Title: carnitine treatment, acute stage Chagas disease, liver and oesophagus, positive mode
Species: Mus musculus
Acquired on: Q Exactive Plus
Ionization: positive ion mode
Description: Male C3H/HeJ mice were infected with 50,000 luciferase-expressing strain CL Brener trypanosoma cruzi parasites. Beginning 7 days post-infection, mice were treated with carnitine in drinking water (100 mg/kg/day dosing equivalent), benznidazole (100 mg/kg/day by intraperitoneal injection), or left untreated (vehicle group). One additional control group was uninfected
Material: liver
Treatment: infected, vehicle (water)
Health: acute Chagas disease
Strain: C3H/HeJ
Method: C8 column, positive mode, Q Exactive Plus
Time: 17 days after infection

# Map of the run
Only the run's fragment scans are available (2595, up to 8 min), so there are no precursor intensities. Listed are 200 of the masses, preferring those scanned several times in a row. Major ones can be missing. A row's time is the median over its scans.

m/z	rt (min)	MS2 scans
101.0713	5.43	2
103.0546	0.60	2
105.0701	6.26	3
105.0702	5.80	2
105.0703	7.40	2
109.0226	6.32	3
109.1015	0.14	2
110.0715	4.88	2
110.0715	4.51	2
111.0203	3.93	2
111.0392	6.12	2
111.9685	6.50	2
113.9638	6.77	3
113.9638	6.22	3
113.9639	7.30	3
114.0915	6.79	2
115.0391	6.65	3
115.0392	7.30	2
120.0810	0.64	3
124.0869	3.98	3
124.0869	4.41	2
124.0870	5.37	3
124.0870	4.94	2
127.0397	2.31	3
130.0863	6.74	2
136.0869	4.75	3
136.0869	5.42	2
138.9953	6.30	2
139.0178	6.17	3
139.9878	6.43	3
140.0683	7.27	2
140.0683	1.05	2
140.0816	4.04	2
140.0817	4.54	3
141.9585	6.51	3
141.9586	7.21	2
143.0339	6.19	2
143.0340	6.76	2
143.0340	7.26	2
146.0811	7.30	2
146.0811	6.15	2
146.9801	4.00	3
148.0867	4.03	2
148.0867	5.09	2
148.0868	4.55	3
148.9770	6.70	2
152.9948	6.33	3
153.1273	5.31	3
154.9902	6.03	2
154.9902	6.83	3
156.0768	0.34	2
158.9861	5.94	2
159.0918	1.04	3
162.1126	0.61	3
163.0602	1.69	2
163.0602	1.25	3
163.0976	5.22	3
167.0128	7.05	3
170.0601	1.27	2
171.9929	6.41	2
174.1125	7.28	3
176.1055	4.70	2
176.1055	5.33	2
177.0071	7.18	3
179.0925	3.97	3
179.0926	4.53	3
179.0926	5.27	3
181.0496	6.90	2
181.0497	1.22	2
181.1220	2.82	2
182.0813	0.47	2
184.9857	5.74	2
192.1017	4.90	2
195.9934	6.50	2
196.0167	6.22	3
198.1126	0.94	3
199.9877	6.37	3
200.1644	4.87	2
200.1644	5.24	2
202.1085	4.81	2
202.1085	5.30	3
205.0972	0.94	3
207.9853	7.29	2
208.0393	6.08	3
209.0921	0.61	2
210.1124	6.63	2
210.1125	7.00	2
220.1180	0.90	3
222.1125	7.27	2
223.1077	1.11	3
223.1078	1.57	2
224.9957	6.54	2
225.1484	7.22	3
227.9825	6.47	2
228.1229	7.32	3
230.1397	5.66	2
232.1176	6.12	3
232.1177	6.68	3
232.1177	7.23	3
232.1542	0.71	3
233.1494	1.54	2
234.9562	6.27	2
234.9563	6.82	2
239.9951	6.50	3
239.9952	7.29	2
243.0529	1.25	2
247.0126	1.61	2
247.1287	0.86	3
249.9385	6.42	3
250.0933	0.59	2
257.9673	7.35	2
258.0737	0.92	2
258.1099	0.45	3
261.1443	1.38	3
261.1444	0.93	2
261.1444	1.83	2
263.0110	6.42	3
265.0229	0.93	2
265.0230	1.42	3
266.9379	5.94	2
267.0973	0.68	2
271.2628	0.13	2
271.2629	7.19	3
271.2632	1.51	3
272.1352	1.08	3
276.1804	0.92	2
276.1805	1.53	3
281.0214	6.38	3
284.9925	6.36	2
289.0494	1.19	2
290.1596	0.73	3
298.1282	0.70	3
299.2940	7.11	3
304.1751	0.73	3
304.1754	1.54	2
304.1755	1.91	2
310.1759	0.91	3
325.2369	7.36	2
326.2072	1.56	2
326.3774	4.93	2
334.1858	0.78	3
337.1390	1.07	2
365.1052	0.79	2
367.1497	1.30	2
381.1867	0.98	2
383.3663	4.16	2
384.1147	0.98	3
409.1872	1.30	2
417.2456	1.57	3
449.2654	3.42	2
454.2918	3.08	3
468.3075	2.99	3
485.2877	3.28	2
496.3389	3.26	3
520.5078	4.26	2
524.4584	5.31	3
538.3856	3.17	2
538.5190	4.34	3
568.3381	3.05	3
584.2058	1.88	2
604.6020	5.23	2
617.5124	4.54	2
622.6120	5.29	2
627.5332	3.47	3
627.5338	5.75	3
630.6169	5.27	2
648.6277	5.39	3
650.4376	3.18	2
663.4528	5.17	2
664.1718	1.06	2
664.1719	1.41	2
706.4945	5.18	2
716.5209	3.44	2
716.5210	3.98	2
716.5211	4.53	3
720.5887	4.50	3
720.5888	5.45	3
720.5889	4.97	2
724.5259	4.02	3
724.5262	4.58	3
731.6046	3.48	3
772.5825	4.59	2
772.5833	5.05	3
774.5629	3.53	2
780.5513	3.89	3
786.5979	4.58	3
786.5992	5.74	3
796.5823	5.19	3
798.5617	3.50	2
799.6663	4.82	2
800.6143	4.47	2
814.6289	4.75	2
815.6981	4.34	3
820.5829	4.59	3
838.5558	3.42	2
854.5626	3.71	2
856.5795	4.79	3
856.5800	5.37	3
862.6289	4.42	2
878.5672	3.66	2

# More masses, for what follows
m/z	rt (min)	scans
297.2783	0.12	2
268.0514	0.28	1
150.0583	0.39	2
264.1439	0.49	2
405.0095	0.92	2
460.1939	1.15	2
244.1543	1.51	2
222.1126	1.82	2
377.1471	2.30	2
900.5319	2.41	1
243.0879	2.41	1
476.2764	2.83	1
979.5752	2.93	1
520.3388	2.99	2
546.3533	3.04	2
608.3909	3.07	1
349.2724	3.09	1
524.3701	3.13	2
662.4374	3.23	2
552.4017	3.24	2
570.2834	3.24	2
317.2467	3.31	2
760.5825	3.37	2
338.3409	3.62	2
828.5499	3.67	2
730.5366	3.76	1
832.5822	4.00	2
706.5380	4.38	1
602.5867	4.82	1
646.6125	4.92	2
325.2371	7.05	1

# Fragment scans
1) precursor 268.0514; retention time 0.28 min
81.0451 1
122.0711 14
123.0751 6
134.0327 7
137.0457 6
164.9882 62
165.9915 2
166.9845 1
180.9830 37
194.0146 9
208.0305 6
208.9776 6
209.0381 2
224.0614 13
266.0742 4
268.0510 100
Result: [M+K]+ of C9H15N3O2S, probably Ergothioneine, C[N+](C)(C)C(Cc1cnc([S-])[nH]1)C(=O)O. Likely class: Carboxylic acids and derivatives. This ion alone may not settle the call.
Annotated peaks:
268.0510 = precursor
224.0614 = C8H15KN3S+ (CO2 lost)
208.9776 = C6H6KN2O2S+ (*C(Cc1cnc([S-])[nH]1)C(=O)O)
208.0305 = C7H11KN3S+ (C2H4O2 lost)
194.0146 = C6H9KN3S+ (C3H6O2 lost)
180.9830 = C5H6KN2OS+ (C4H9NO lost)
164.9882 = C5H6KN2S+
122.0711 = C6H8N3+

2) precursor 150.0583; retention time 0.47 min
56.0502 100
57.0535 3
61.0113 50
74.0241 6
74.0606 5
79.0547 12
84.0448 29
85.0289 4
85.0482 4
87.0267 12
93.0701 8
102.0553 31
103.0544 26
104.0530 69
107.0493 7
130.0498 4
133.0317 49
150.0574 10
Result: Level 2: Methionine | C5H11NO2S | [M+H]+ | CSCCC(N)C(=O)O. Compound class: Carboxylic acids and derivatives.
Annotated peaks:
150.0574 = precursor
133.0317 = C5H9O2S+ (NH3 lost)
104.0530 = C4H10NS+ (CH2O2 lost)
102.0553 = C4H8NO2+ (CH4S lost)
87.0267 = C4H7S+ (CH5NO2 lost)
85.0289 = C4H5O2+
84.0448 = C4H6NO+
74.0606 = C3H8NO+ (C2H4OS lost)
74.0241 = C2H4NO2+ (C3H8S lost)
61.0113 = C2H5S+ (C3H7NO2 lost)
56.0502 = C3H6N+ (C2H6O2S lost)

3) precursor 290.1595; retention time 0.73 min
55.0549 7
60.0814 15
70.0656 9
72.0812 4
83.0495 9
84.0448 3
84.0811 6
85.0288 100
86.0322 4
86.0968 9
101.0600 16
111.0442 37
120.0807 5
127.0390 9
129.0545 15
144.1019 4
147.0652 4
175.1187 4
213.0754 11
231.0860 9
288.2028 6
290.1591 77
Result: [M+H]+ of CAR 6:1;O2, C13H23NO6 (rule-based lipid annotation). Only the carbons, unsaturation and extra oxygens of the chain are known.
Annotated peaks:
290.1591 = precursor
231.0860 = C10H15O6+ (C3H9N lost)
213.0754 = C10H13O5+
144.1019 = C7H14NO2+
129.0545 = C6H9O3+
127.0390 = C6H7O3+
120.0807 = C8H10N+
111.0442 = C6H7O2+
101.0600 = C5H9O2+
86.0968 = C5H12N+
85.0288 = C4H5O2+
84.0811 = C5H10N+
83.0495 = C5H7O+
72.0812 = C4H10N+
70.0656 = C4H8N+
60.0814 = C3H10N+
55.0549 = C4H7+

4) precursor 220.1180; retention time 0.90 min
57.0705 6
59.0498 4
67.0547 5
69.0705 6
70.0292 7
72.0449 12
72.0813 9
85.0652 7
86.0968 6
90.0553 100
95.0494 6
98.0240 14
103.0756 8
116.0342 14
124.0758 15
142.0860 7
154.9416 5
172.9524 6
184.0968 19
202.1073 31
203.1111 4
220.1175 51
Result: Neutral formula C9H17NO5 ([M+H]+); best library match pantothenic acid, SMILES CC(C)(CO)C(O)C(=O)NCCC(=O)O.
Annotated peaks:
220.1175 = precursor
202.1073 = C9H16NO4+ (H2O lost)
184.0968 = C9H14NO3+ (2 H2O lost)
142.0860 = C7H12NO2+ (C2H6O3 lost)
124.0758 = C7H10NO+
116.0342 = C4H6NO3+ (*C(=O)NCCC(=O)O)
103.0756 = C5H11O2+ (*C(O)C(C)(C)CO)
98.0240 = C4H4NO2+
95.0494 = C6H7O+
90.0553 = C3H8NO2+
86.0968 = C5H12N+
85.0652 = C5H9O+
72.0449 = C3H6NO+
70.0292 = C3H4NO+
69.0705 = C5H9+
67.0547 = C5H7+
59.0498 = C3H7O+
57.0705 = C4H9+

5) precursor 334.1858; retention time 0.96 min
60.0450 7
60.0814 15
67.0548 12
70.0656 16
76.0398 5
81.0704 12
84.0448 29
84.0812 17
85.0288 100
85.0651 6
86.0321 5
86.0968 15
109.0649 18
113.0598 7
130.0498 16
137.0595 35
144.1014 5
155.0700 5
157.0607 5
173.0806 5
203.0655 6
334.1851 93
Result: Probably CAR 8:1;O3, C15H27NO7, as [M+H]+.
Annotated peaks:
334.1851 = precursor
173.0806 = C8H13O4+
155.0700 = C8H11O3+
144.1014 = C7H14NO2+
137.0595 = C8H9O2+
130.0498 = C5H8NO3+
113.0598 = C6H9O2+
109.0649 = C7H9O+
86.0968 = C5H12N+
85.0651 = C5H9O+
85.0288 = C4H5O2+
84.0812 = C5H10N+
84.0448 = C4H6NO+
81.0704 = C6H9+
76.0398 = C2H6NO2+
70.0656 = C4H8N+
67.0548 = C5H7+
60.0814 = C3H10N+
60.0450 = C2H6NO+

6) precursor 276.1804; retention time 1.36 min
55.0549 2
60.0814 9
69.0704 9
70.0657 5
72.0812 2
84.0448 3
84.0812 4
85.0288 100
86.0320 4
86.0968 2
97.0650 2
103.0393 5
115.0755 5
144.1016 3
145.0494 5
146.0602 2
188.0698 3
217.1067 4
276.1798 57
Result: Fragments are those of a acylcarnitine. Mass fits CAR 6:0;O, C13H25NO5, as [M+H]+. Only the carbons, unsaturation and extra oxygens of the chain are known.
Annotated peaks:
276.1798 = precursor
217.1067 = C10H17O5+ (C3H9N lost)
145.0494 = C6H9O4+
115.0755 = C6H11O2+
103.0393 = C4H7O3+
85.0288 = C4H5O2+
84.0812 = C5H10N+
70.0657 = C4H8N+
69.0704 = C5H9+
60.0814 = C3H10N+

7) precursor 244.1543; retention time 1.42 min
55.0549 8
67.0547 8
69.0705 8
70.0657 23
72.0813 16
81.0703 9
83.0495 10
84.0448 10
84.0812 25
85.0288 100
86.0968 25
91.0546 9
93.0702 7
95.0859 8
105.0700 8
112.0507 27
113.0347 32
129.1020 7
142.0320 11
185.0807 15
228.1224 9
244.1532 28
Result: [M+H]+ of CAR 5:1, C12H21NO4 (rule-based lipid annotation). The chain is known only by its carbons and double bonds.
Annotated peaks:
244.1532 = precursor
228.1224 = C11H18NO4+ (CH4 lost)
185.0807 = C9H13O4+ (C3H9N lost)
105.0700 = C8H9+
95.0859 = C7H11+
93.0702 = C7H9+
91.0546 = C7H7+
86.0968 = C5H12N+
85.0288 = C4H5O2+
84.0812 = C5H10N+
84.0448 = C4H6NO+
83.0495 = C5H7O+
81.0703 = C6H9+
72.0813 = C4H10N+
70.0657 = C4H8N+
69.0705 = C5H9+
67.0547 = C5H7+
55.0549 = C4H7+

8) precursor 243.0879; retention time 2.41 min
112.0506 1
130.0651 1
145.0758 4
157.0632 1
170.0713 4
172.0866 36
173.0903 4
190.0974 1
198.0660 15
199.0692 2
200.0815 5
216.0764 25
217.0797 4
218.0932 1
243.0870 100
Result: [M+H]+, C12H10N4O2, Cc1cc2nc3[nH]c(=O)[nH]c(=O)c3nc2cc1C, lumichrome [level 2].
Annotated peaks:
243.0870 = precursor
216.0764 = C11H10N3O2+ (HCN lost)
200.0815 = C11H10N3O+ (HNCO lost)
198.0660 = C11H8N3O+ (CH3NO lost)
172.0866 = C10H10N3+ (C2HNO2 lost)
170.0713 = C10H8N3+ (C2H3NO2 lost)
145.0758 = C9H9N2+ (C3H2N2O2 lost)
130.0651 = C9H8N+

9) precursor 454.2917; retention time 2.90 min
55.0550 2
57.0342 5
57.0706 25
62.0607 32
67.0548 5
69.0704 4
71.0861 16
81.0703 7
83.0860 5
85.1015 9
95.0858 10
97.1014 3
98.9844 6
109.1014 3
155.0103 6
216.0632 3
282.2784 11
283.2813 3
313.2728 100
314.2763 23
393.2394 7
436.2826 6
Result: lysophosphatidylethanolamine; LPE 16:0; C21H44NO7P; [M+H]+.
Annotated peaks:
436.2826 = C21H43NO6P+ (H2O lost)
393.2394 = C19H38O6P+ (C2H7NO lost)
313.2728 = C19H37O3+
282.2784 = C18H36NO+
155.0103 = C3H8O5P+
98.9844 = H4O4P+
95.0858 = C7H11+
85.1015 = C6H13+
83.0860 = C6H11+
81.0703 = C6H9+
71.0861 = C5H11+
69.0704 = C5H9+
67.0548 = C5H7+
62.0607 = C2H8NO+
57.0706 = C4H9+
57.0342 = C3H5O+

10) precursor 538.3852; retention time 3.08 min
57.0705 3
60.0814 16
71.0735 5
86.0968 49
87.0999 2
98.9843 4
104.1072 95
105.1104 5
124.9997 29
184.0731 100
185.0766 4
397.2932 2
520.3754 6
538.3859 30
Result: LPC 19:0, C27H56NO7P, [M+H]+; lysophosphatidylcholine by its class-specific fragments.
Annotated peaks:
538.3859 = precursor
520.3754 = C27H55NO6P+ (H2O lost)
184.0731 = C5H15NO4P+
124.9997 = C2H6O4P+
104.1072 = C5H14NO+
86.0968 = C5H12N+
60.0814 = C3H10N+

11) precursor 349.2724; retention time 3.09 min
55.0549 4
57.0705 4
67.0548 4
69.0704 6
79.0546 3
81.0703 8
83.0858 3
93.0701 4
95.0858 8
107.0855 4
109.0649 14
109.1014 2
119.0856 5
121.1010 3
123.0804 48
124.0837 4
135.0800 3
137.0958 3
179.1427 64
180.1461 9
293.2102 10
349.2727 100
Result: Tentatively 12,15-Epoxy-13,14-dimethyleicosa-10,12,14-trienoic acid, CCCCCc1oc(C=CCCCCCCCCC(=O)O)c(C)c1C or a related isomer (C22H36O3, [M+H]+). Likely class: Fatty Acyls.
Annotated peaks:
349.2727 = precursor
293.2102 = C18H29O3+ (C4H8 lost)
179.1427 = C12H19O+
137.0958 = C9H13O+
135.0800 = C9H11O+
123.0804 = C8H11O+
121.1010 = C9H13+
119.0856 = C9H11+
109.0649 = C7H9O+
107.0855 = C8H11+
95.0858 = C7H11+
93.0701 = C7H9+
83.0858 = C6H11+
81.0703 = C6H9+
79.0546 = C6H7+
69.0704 = C5H9+
67.0548 = C5H7+
57.0705 = C4H9+
55.0549 = C4H7+

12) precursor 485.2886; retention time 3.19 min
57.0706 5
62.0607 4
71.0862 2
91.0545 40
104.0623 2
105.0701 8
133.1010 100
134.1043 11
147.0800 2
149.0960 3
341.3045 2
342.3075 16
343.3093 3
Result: [M+H]+ of C29H40O6; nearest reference CCCc1ccc(C2OC(C(O)CO)C3OC(c4ccc(CCC)cc4)OC(CCC)C3O2)cc1, or a close isomer.
Annotated peaks:
149.0960 = C10H13O+
147.0800 = C10H11O+
133.1010 = C10H13+
105.0701 = C8H9+
91.0545 = C7H7+

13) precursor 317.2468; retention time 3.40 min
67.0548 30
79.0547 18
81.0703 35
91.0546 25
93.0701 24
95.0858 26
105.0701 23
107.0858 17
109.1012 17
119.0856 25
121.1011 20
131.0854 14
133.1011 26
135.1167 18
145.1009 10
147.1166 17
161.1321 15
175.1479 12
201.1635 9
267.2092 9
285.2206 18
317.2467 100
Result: Tentatively the lipid FA 20:5 methyl ester (C21H32O2, [M+H]+).
Annotated peaks:
317.2467 = precursor
285.2206 = C20H29O+ (CH4O lost)
201.1635 = C15H21+
175.1479 = C13H19+
161.1321 = C12H17+
147.1166 = C11H15+
145.1009 = C11H13+
135.1167 = C10H15+
133.1011 = C10H13+
131.0854 = C10H11+
121.1011 = C9H13+
119.0856 = C9H11+
109.1012 = C8H13+
107.0858 = C8H11+
105.0701 = C8H9+
95.0858 = C7H11+
93.0701 = C7H9+
91.0546 = C7H7+
81.0703 = C6H9+
79.0547 = C6H7+
67.0548 = C5H7+

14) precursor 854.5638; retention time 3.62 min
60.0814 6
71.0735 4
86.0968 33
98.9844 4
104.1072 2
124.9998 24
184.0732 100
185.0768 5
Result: PC 42:10, C50H80NO8P, [M+H]+; phosphatidylcholine by its class-specific fragments.
Annotated peaks:
184.0732 = C5H15NO4P+
124.9998 = C2H6O4P+
98.9844 = H4O4P+
86.0968 = C5H12N+
60.0814 = C3H10N+

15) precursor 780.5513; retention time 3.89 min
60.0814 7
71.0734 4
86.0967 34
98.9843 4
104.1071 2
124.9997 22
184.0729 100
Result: Lipid: PC 36:5 (C44H78NO8P, [M+H]+).
Annotated peaks:
184.0729 = C5H15NO4P+
124.9997 = C2H6O4P+
86.0967 = C5H12N+
60.0814 = C3H10N+

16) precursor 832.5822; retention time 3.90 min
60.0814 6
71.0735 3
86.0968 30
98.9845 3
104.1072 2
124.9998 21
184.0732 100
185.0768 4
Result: PC 40:7, C48H82NO8P, [M+H]+; phosphatidylcholine by its class-specific fragments.
Annotated peaks:
184.0732 = C5H15NO4P+
124.9998 = C2H6O4P+
86.0968 = C5H12N+
60.0814 = C3H10N+

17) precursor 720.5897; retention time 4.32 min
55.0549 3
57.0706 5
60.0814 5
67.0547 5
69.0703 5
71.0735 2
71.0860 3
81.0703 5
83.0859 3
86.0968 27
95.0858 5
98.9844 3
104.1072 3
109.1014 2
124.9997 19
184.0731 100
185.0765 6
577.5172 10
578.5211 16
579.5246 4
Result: Level 3: PC O-32:0 | C40H82NO7P | [M+H]+.
Annotated peaks:
577.5172 = C37H69O4+
184.0731 = C5H15NO4P+
124.9997 = C2H6O4P+
95.0858 = C7H11+
86.0968 = C5H12N+
81.0703 = C6H9+
69.0703 = C5H9+
67.0547 = C5H7+
60.0814 = C3H10N+
57.0706 = C4H9+

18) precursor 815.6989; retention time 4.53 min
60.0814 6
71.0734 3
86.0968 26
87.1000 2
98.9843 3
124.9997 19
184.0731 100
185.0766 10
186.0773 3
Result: sphingomyelin; SM 42:1;O2; C47H95N2O6P; [M+H]+. Only the total of carbons and double bonds is known.
Annotated peaks:
184.0731 = C5H15NO4P+
124.9997 = C2H6O4P+
86.0968 = C5H12N+
60.0814 = C3H10N+

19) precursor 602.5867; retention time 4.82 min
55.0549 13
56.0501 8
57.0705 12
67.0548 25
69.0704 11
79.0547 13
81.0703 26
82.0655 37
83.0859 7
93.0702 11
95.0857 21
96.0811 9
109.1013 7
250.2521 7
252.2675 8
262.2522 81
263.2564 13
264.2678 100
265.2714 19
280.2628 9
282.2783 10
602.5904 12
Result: Fragments are those of a ceramide. Mass fits Cer 40:2;O2, C40H77NO3, as [M+H-H2O]+.
Annotated peaks:
602.5904 = precursor
282.2783 = C18H36NO+
280.2628 = C18H34NO+
264.2678 = C18H34N+
262.2522 = C18H32N+
109.1013 = C8H13+
96.0811 = C6H10N+
95.0857 = C7H11+
93.0702 = C7H9+
83.0859 = C6H11+
82.0655 = C5H8N+
81.0703 = C6H9+
79.0547 = C6H7+
69.0704 = C5H9+
67.0548 = C5H7+
57.0705 = C4H9+
56.0501 = C3H6N+
55.0549 = C4H7+

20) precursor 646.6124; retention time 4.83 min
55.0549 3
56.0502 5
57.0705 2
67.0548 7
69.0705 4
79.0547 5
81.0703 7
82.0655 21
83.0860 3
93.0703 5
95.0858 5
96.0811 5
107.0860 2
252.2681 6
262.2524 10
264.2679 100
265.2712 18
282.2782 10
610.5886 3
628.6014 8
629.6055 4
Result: [M+H]+ of Cer 18:1;O2/24:2, C42H79NO3 (rule-based lipid annotation).
Annotated peaks:
628.6014 = C42H78NO2+ (H2O lost)
282.2782 = C18H36NO+
264.2679 = C18H34N+
262.2524 = C18H32N+
252.2681 = C17H34N+
96.0811 = C6H10N+
95.0858 = C7H11+
93.0703 = C7H9+
82.0655 = C5H8N+
81.0703 = C6H9+
79.0547 = C6H7+
67.0548 = C5H7+
56.0502 = C3H6N+

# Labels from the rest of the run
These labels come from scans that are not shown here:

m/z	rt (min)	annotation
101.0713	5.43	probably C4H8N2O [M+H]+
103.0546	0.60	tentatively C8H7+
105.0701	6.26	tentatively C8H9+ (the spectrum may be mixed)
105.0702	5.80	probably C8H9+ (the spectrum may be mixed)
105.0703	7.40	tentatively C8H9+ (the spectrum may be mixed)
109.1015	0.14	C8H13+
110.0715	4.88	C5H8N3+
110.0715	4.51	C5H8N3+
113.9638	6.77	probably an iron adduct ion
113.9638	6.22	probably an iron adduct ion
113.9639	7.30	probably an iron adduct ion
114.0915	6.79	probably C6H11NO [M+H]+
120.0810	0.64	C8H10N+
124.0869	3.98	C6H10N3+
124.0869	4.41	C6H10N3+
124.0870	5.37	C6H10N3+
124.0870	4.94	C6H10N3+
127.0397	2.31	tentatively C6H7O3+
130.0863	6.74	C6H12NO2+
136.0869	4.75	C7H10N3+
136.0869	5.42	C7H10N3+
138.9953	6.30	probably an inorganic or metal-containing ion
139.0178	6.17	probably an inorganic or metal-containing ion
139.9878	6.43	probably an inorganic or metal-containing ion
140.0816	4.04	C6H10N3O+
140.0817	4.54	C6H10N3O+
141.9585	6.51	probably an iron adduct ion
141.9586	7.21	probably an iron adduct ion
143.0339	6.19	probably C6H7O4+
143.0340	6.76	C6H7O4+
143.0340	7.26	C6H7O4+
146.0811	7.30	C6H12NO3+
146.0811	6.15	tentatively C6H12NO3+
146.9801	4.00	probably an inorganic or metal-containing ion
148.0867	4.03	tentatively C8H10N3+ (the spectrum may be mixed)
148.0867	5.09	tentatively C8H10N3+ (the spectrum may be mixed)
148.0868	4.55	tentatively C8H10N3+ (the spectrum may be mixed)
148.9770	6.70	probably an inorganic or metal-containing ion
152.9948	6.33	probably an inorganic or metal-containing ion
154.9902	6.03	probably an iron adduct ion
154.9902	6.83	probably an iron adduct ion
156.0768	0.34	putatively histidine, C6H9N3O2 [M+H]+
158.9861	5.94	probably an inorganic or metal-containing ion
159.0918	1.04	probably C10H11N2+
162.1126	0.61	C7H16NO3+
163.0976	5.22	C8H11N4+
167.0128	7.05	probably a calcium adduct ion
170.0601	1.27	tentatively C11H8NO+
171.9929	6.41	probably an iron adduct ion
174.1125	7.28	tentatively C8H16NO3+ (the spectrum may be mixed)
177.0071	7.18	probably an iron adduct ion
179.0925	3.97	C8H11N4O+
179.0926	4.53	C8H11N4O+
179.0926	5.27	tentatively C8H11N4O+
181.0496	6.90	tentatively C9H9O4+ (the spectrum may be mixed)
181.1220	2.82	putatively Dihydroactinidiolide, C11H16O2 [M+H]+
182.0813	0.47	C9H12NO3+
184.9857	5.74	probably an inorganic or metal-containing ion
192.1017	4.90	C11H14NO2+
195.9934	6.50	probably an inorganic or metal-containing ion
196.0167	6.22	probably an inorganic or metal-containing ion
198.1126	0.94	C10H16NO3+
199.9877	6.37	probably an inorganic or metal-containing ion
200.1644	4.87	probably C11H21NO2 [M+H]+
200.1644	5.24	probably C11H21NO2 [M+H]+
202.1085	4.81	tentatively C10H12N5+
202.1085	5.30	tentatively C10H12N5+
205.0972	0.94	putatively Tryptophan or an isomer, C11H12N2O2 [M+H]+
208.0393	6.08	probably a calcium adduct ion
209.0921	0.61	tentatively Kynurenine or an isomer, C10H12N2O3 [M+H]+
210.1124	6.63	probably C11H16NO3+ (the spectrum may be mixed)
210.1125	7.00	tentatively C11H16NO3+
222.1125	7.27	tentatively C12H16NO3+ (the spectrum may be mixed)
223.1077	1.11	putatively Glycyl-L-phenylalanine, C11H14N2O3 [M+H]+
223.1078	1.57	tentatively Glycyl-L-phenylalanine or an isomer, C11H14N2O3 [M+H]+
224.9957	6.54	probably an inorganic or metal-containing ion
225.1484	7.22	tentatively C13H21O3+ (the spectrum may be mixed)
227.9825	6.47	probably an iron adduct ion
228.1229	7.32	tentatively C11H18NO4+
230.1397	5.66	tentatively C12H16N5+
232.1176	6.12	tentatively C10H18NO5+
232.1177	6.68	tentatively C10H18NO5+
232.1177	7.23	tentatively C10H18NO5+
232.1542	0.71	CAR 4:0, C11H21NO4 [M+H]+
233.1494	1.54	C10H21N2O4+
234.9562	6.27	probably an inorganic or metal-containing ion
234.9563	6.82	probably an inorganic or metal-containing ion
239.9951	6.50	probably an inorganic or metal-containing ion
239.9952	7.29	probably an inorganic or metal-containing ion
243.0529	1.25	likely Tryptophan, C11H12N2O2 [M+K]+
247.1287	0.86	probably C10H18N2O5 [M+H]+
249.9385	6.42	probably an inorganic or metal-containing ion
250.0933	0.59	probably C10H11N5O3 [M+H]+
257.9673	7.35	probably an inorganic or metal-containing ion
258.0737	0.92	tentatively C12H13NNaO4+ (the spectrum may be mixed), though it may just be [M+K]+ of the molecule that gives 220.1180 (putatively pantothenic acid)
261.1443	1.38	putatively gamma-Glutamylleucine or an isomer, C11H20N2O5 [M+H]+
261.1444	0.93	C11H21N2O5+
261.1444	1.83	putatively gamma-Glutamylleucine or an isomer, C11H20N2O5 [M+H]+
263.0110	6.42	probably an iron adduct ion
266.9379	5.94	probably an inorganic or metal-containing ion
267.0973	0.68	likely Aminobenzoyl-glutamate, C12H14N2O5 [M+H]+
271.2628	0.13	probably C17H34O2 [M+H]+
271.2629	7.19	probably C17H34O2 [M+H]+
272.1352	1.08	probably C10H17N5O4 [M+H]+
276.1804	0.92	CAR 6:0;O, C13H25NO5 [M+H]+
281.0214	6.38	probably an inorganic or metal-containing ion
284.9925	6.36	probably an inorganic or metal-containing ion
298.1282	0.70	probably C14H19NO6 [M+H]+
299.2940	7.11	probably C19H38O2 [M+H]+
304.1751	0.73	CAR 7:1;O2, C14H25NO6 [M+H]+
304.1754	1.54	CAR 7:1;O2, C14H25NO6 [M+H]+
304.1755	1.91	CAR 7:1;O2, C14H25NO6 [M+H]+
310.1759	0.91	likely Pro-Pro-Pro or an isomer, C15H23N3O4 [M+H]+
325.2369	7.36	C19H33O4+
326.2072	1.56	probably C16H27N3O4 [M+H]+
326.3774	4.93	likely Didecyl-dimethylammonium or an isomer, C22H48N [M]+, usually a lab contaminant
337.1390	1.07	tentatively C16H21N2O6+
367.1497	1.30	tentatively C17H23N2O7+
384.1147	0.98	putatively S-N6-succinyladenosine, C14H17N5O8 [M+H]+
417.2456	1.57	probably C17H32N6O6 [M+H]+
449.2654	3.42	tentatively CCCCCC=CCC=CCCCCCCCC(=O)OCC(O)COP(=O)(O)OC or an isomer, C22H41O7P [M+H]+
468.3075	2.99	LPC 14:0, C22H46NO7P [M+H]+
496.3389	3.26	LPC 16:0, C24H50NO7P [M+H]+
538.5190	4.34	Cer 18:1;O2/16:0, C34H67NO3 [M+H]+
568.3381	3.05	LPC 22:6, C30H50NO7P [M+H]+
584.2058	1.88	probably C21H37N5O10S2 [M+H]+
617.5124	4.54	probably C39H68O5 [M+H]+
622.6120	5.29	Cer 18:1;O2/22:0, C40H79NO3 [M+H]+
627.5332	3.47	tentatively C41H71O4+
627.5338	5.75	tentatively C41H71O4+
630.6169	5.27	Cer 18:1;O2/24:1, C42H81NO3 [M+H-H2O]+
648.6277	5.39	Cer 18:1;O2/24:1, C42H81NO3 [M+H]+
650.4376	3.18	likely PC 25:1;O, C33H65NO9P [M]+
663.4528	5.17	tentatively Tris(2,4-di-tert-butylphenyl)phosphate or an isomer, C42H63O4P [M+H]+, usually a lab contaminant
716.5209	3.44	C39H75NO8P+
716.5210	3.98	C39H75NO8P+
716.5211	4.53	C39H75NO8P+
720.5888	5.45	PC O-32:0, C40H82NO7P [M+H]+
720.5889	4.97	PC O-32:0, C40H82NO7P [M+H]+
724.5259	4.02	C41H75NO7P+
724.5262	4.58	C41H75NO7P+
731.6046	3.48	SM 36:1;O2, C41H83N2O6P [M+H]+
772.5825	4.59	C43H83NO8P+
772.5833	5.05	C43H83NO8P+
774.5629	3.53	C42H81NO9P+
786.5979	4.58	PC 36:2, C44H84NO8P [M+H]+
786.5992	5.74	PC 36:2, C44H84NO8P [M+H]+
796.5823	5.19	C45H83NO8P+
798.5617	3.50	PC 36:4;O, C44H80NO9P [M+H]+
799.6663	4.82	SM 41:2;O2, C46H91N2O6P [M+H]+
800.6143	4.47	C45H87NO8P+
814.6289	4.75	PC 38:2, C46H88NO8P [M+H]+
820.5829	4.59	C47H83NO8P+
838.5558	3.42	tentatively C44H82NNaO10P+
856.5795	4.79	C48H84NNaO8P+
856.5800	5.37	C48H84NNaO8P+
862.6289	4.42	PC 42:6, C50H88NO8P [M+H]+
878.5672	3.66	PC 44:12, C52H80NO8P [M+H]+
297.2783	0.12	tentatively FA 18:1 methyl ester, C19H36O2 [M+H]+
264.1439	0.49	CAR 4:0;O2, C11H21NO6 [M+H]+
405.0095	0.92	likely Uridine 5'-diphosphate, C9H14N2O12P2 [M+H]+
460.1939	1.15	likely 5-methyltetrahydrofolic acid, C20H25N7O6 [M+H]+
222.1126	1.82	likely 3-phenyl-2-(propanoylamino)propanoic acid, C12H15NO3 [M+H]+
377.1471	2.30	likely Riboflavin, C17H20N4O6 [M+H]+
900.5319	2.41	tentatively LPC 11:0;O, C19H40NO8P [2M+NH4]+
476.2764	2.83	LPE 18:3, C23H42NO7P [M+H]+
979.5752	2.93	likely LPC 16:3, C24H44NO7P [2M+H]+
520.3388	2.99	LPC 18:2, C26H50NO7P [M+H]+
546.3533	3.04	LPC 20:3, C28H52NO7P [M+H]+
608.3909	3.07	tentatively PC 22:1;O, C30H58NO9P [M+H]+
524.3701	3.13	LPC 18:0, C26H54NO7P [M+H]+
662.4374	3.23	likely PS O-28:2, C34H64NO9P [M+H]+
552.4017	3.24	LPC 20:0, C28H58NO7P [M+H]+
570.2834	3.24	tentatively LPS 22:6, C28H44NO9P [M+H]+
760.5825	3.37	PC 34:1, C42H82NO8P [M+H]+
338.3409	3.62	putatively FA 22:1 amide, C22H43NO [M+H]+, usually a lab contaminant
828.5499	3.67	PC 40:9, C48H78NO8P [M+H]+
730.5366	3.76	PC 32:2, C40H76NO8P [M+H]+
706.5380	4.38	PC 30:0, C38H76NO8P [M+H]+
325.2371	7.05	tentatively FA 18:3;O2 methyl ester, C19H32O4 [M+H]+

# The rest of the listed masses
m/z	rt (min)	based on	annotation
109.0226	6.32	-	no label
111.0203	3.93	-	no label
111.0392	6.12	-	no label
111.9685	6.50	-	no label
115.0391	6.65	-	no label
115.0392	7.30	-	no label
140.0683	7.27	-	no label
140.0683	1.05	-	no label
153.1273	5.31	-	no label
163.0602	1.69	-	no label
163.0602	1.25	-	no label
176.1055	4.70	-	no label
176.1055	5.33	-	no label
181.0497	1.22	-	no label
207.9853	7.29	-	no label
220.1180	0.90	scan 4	putatively pantothenic acid, C9H17NO5 [M+H]+
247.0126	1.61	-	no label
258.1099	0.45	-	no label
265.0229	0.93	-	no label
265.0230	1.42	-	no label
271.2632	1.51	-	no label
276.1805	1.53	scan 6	CAR 6:0;O, C13H25NO5 [M+H]+
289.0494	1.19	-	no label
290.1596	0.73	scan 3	CAR 6:1;O2, C13H23NO6 [M+H]+
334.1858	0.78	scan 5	likely CAR 8:1;O3, C15H27NO7 [M+H]+
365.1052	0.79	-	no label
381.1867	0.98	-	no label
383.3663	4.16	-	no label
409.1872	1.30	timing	probably [2M+H]+ of the molecule that gives 243.0529 (likely Tryptophan)
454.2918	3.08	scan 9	LPE 16:0, C21H44NO7P [M+H]+
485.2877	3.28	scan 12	tentatively CCCc1ccc(C2OC(C(O)CO)C3OC(c4ccc(CCC)cc4)OC(CCC)C3O2)cc1 or an isomer, C29H40O6 [M+H]+
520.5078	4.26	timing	probably [M+H-H2O]+ of the molecule that gives 538.5190 (Cer 18:1;O2/16:0)
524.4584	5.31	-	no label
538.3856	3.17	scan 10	LPC 19:0, C27H56NO7P [M+H]+
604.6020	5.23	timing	probably [M+H-H2O]+ of the molecule that gives 622.6120 (Cer 18:1;O2/22:0)
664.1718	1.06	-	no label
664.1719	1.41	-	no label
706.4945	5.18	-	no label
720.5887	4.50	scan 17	PC O-32:0, C40H82NO7P [M+H]+
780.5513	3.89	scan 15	PC 36:5, C44H78NO8P [M+H]+
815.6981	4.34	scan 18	SM 42:1;O2, C47H95N2O6P [M+H]+
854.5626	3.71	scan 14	PC 42:10, C50H80NO8P [M+H]+
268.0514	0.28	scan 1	likely Ergothioneine, C9H15N3O2S [M+K]+
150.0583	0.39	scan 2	putatively Methionine, C5H11NO2S [M+H]+
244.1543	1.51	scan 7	CAR 5:1, C12H21NO4 [M+H]+
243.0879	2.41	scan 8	putatively lumichrome, C12H10N4O2 [M+H]+
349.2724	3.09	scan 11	tentatively 12,15-Epoxy-13,14-dimethyleicosa-10,12,14-trienoic acid or an isomer, C22H36O3 [M+H]+
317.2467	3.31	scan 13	tentatively FA 20:5 methyl ester, C21H32O2 [M+H]+
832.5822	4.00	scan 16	PC 40:7, C48H82NO8P [M+H]+
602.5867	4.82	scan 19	Cer 40:2;O2, C40H77NO3 [M+H-H2O]+
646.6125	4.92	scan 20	Cer 18:1;O2/24:2, C42H79NO3 [M+H]+

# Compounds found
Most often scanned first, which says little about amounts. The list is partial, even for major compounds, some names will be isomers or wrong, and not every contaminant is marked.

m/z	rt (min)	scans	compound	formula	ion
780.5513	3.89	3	PC 36:5	C44H78NO8P	[M+H]+
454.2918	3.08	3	LPE 16:0	C21H44NO7P	[M+H]+
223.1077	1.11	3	putatively Glycyl-L-phenylalanine	C11H14N2O3	[M+H]+
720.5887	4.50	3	PC O-32:0	C40H82NO7P	[M+H]+
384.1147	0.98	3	putatively S-N6-succinyladenosine	C14H17N5O8	[M+H]+
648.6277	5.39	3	Cer 18:1;O2/24:1	C42H81NO3	[M+H]+
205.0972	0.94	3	putatively Tryptophan or an isomer	C11H12N2O2	[M+H]+
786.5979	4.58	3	PC 36:2	C44H84NO8P	[M+H]+
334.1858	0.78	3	likely CAR 8:1;O3	C15H27NO7	[M+H]+
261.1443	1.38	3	putatively gamma-Glutamylleucine or an isomer	C11H20N2O5	[M+H]+
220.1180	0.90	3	putatively pantothenic acid	C9H17NO5	[M+H]+
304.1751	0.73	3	CAR 7:1;O2	C14H25NO6	[M+H]+
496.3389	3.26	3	LPC 16:0	C24H50NO7P	[M+H]+
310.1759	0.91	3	likely Pro-Pro-Pro or an isomer	C15H23N3O4	[M+H]+
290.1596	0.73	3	CAR 6:1;O2	C13H23NO6	[M+H]+
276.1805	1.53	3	CAR 6:0;O	C13H25NO5	[M+H]+
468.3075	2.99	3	LPC 14:0	C22H46NO7P	[M+H]+
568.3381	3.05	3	LPC 22:6	C30H50NO7P	[M+H]+
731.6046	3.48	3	SM 36:1;O2	C41H83N2O6P	[M+H]+
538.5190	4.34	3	Cer 18:1;O2/16:0	C34H67NO3	[M+H]+
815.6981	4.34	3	SM 42:1;O2	C47H95N2O6P	[M+H]+
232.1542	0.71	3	CAR 4:0	C11H21NO4	[M+H]+
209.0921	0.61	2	tentatively Kynurenine or an isomer	C10H12N2O3	[M+H]+
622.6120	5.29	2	Cer 18:1;O2/22:0	C40H79NO3	[M+H]+
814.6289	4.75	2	PC 38:2	C46H88NO8P	[M+H]+
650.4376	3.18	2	likely PC 25:1;O	C33H65NO9P	[M]+
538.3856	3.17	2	LPC 19:0	C27H56NO7P	[M+H]+
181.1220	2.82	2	putatively Dihydroactinidiolide	C11H16O2	[M+H]+
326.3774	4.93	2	likely Didecyl-dimethylammonium or an isomer, usually a lab contaminant	C22H48N	[M]+
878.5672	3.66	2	PC 44:12	C52H80NO8P	[M+H]+
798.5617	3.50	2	PC 36:4;O	C44H80NO9P	[M+H]+
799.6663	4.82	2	SM 41:2;O2	C46H91N2O6P	[M+H]+
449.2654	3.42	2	tentatively CCCCCC=CCC=CCCCCCCCC(=O)OCC(O)COP(=O)(O)OC or an isomer	C22H41O7P	[M+H]+
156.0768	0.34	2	putatively histidine	C6H9N3O2	[M+H]+
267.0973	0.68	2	likely Aminobenzoyl-glutamate	C12H14N2O5	[M+H]+
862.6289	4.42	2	PC 42:6	C50H88NO8P	[M+H]+
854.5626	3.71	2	PC 42:10	C50H80NO8P	[M+H]+
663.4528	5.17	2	tentatively Tris(2,4-di-tert-butylphenyl)phosphate or an isomer, usually a lab contaminant	C42H63O4P	[M+H]+
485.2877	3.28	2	tentatively CCCc1ccc(C2OC(C(O)CO)C3OC(c4ccc(CCC)cc4)OC(CCC)C3O2)cc1 or an isomer	C29H40O6	[M+H]+
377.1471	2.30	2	likely Riboflavin	C17H20N4O6	[M+H]+
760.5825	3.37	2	PC 34:1	C42H82NO8P	[M+H]+
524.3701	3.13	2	LPC 18:0	C26H54NO7P	[M+H]+
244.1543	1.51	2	CAR 5:1	C12H21NO4	[M+H]+
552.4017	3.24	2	LPC 20:0	C28H58NO7P	[M+H]+
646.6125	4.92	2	Cer 18:1;O2/24:2	C42H79NO3	[M+H]+
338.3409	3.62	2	putatively FA 22:1 amide, usually a lab contaminant	C22H43NO	[M+H]+
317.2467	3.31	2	tentatively FA 20:5 methyl ester	C21H32O2	[M+H]+
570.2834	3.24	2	tentatively LPS 22:6	C28H44NO9P	[M+H]+
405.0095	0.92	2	likely Uridine 5'-diphosphate	C9H14N2O12P2	[M+H]+
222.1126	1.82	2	likely 3-phenyl-2-(propanoylamino)propanoic acid	C12H15NO3	[M+H]+
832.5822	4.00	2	PC 40:7	C48H82NO8P	[M+H]+
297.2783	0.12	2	tentatively FA 18:1 methyl ester	C19H36O2	[M+H]+
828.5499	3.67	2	PC 40:9	C48H78NO8P	[M+H]+
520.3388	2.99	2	LPC 18:2	C26H50NO7P	[M+H]+
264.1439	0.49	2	CAR 4:0;O2	C11H21NO6	[M+H]+
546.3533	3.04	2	LPC 20:3	C28H52NO7P	[M+H]+
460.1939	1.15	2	likely 5-methyltetrahydrofolic acid	C20H25N7O6	[M+H]+
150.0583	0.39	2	putatively Methionine	C5H11NO2S	[M+H]+
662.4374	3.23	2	likely PS O-28:2	C34H64NO9P	[M+H]+
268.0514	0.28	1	likely Ergothioneine	C9H15N3O2S	[M+K]+
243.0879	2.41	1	putatively lumichrome	C12H10N4O2	[M+H]+
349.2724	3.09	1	tentatively 12,15-Epoxy-13,14-dimethyleicosa-10,12,14-trienoic acid or an isomer	C22H36O3	[M+H]+
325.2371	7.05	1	tentatively FA 18:3;O2 methyl ester	C19H32O4	[M+H]+
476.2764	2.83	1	LPE 18:3	C23H42NO7P	[M+H]+
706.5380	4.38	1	PC 30:0	C38H76NO8P	[M+H]+
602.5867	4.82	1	Cer 40:2;O2	C40H77NO3	[M+H-H2O]+
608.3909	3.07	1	tentatively PC 22:1;O	C30H58NO9P	[M+H]+
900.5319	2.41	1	tentatively LPC 11:0;O	C19H40NO8P	[2M+NH4]+
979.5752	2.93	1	likely LPC 16:3	C24H44NO7P	[2M+H]+
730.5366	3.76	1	PC 32:2	C40H76NO8P	[M+H]+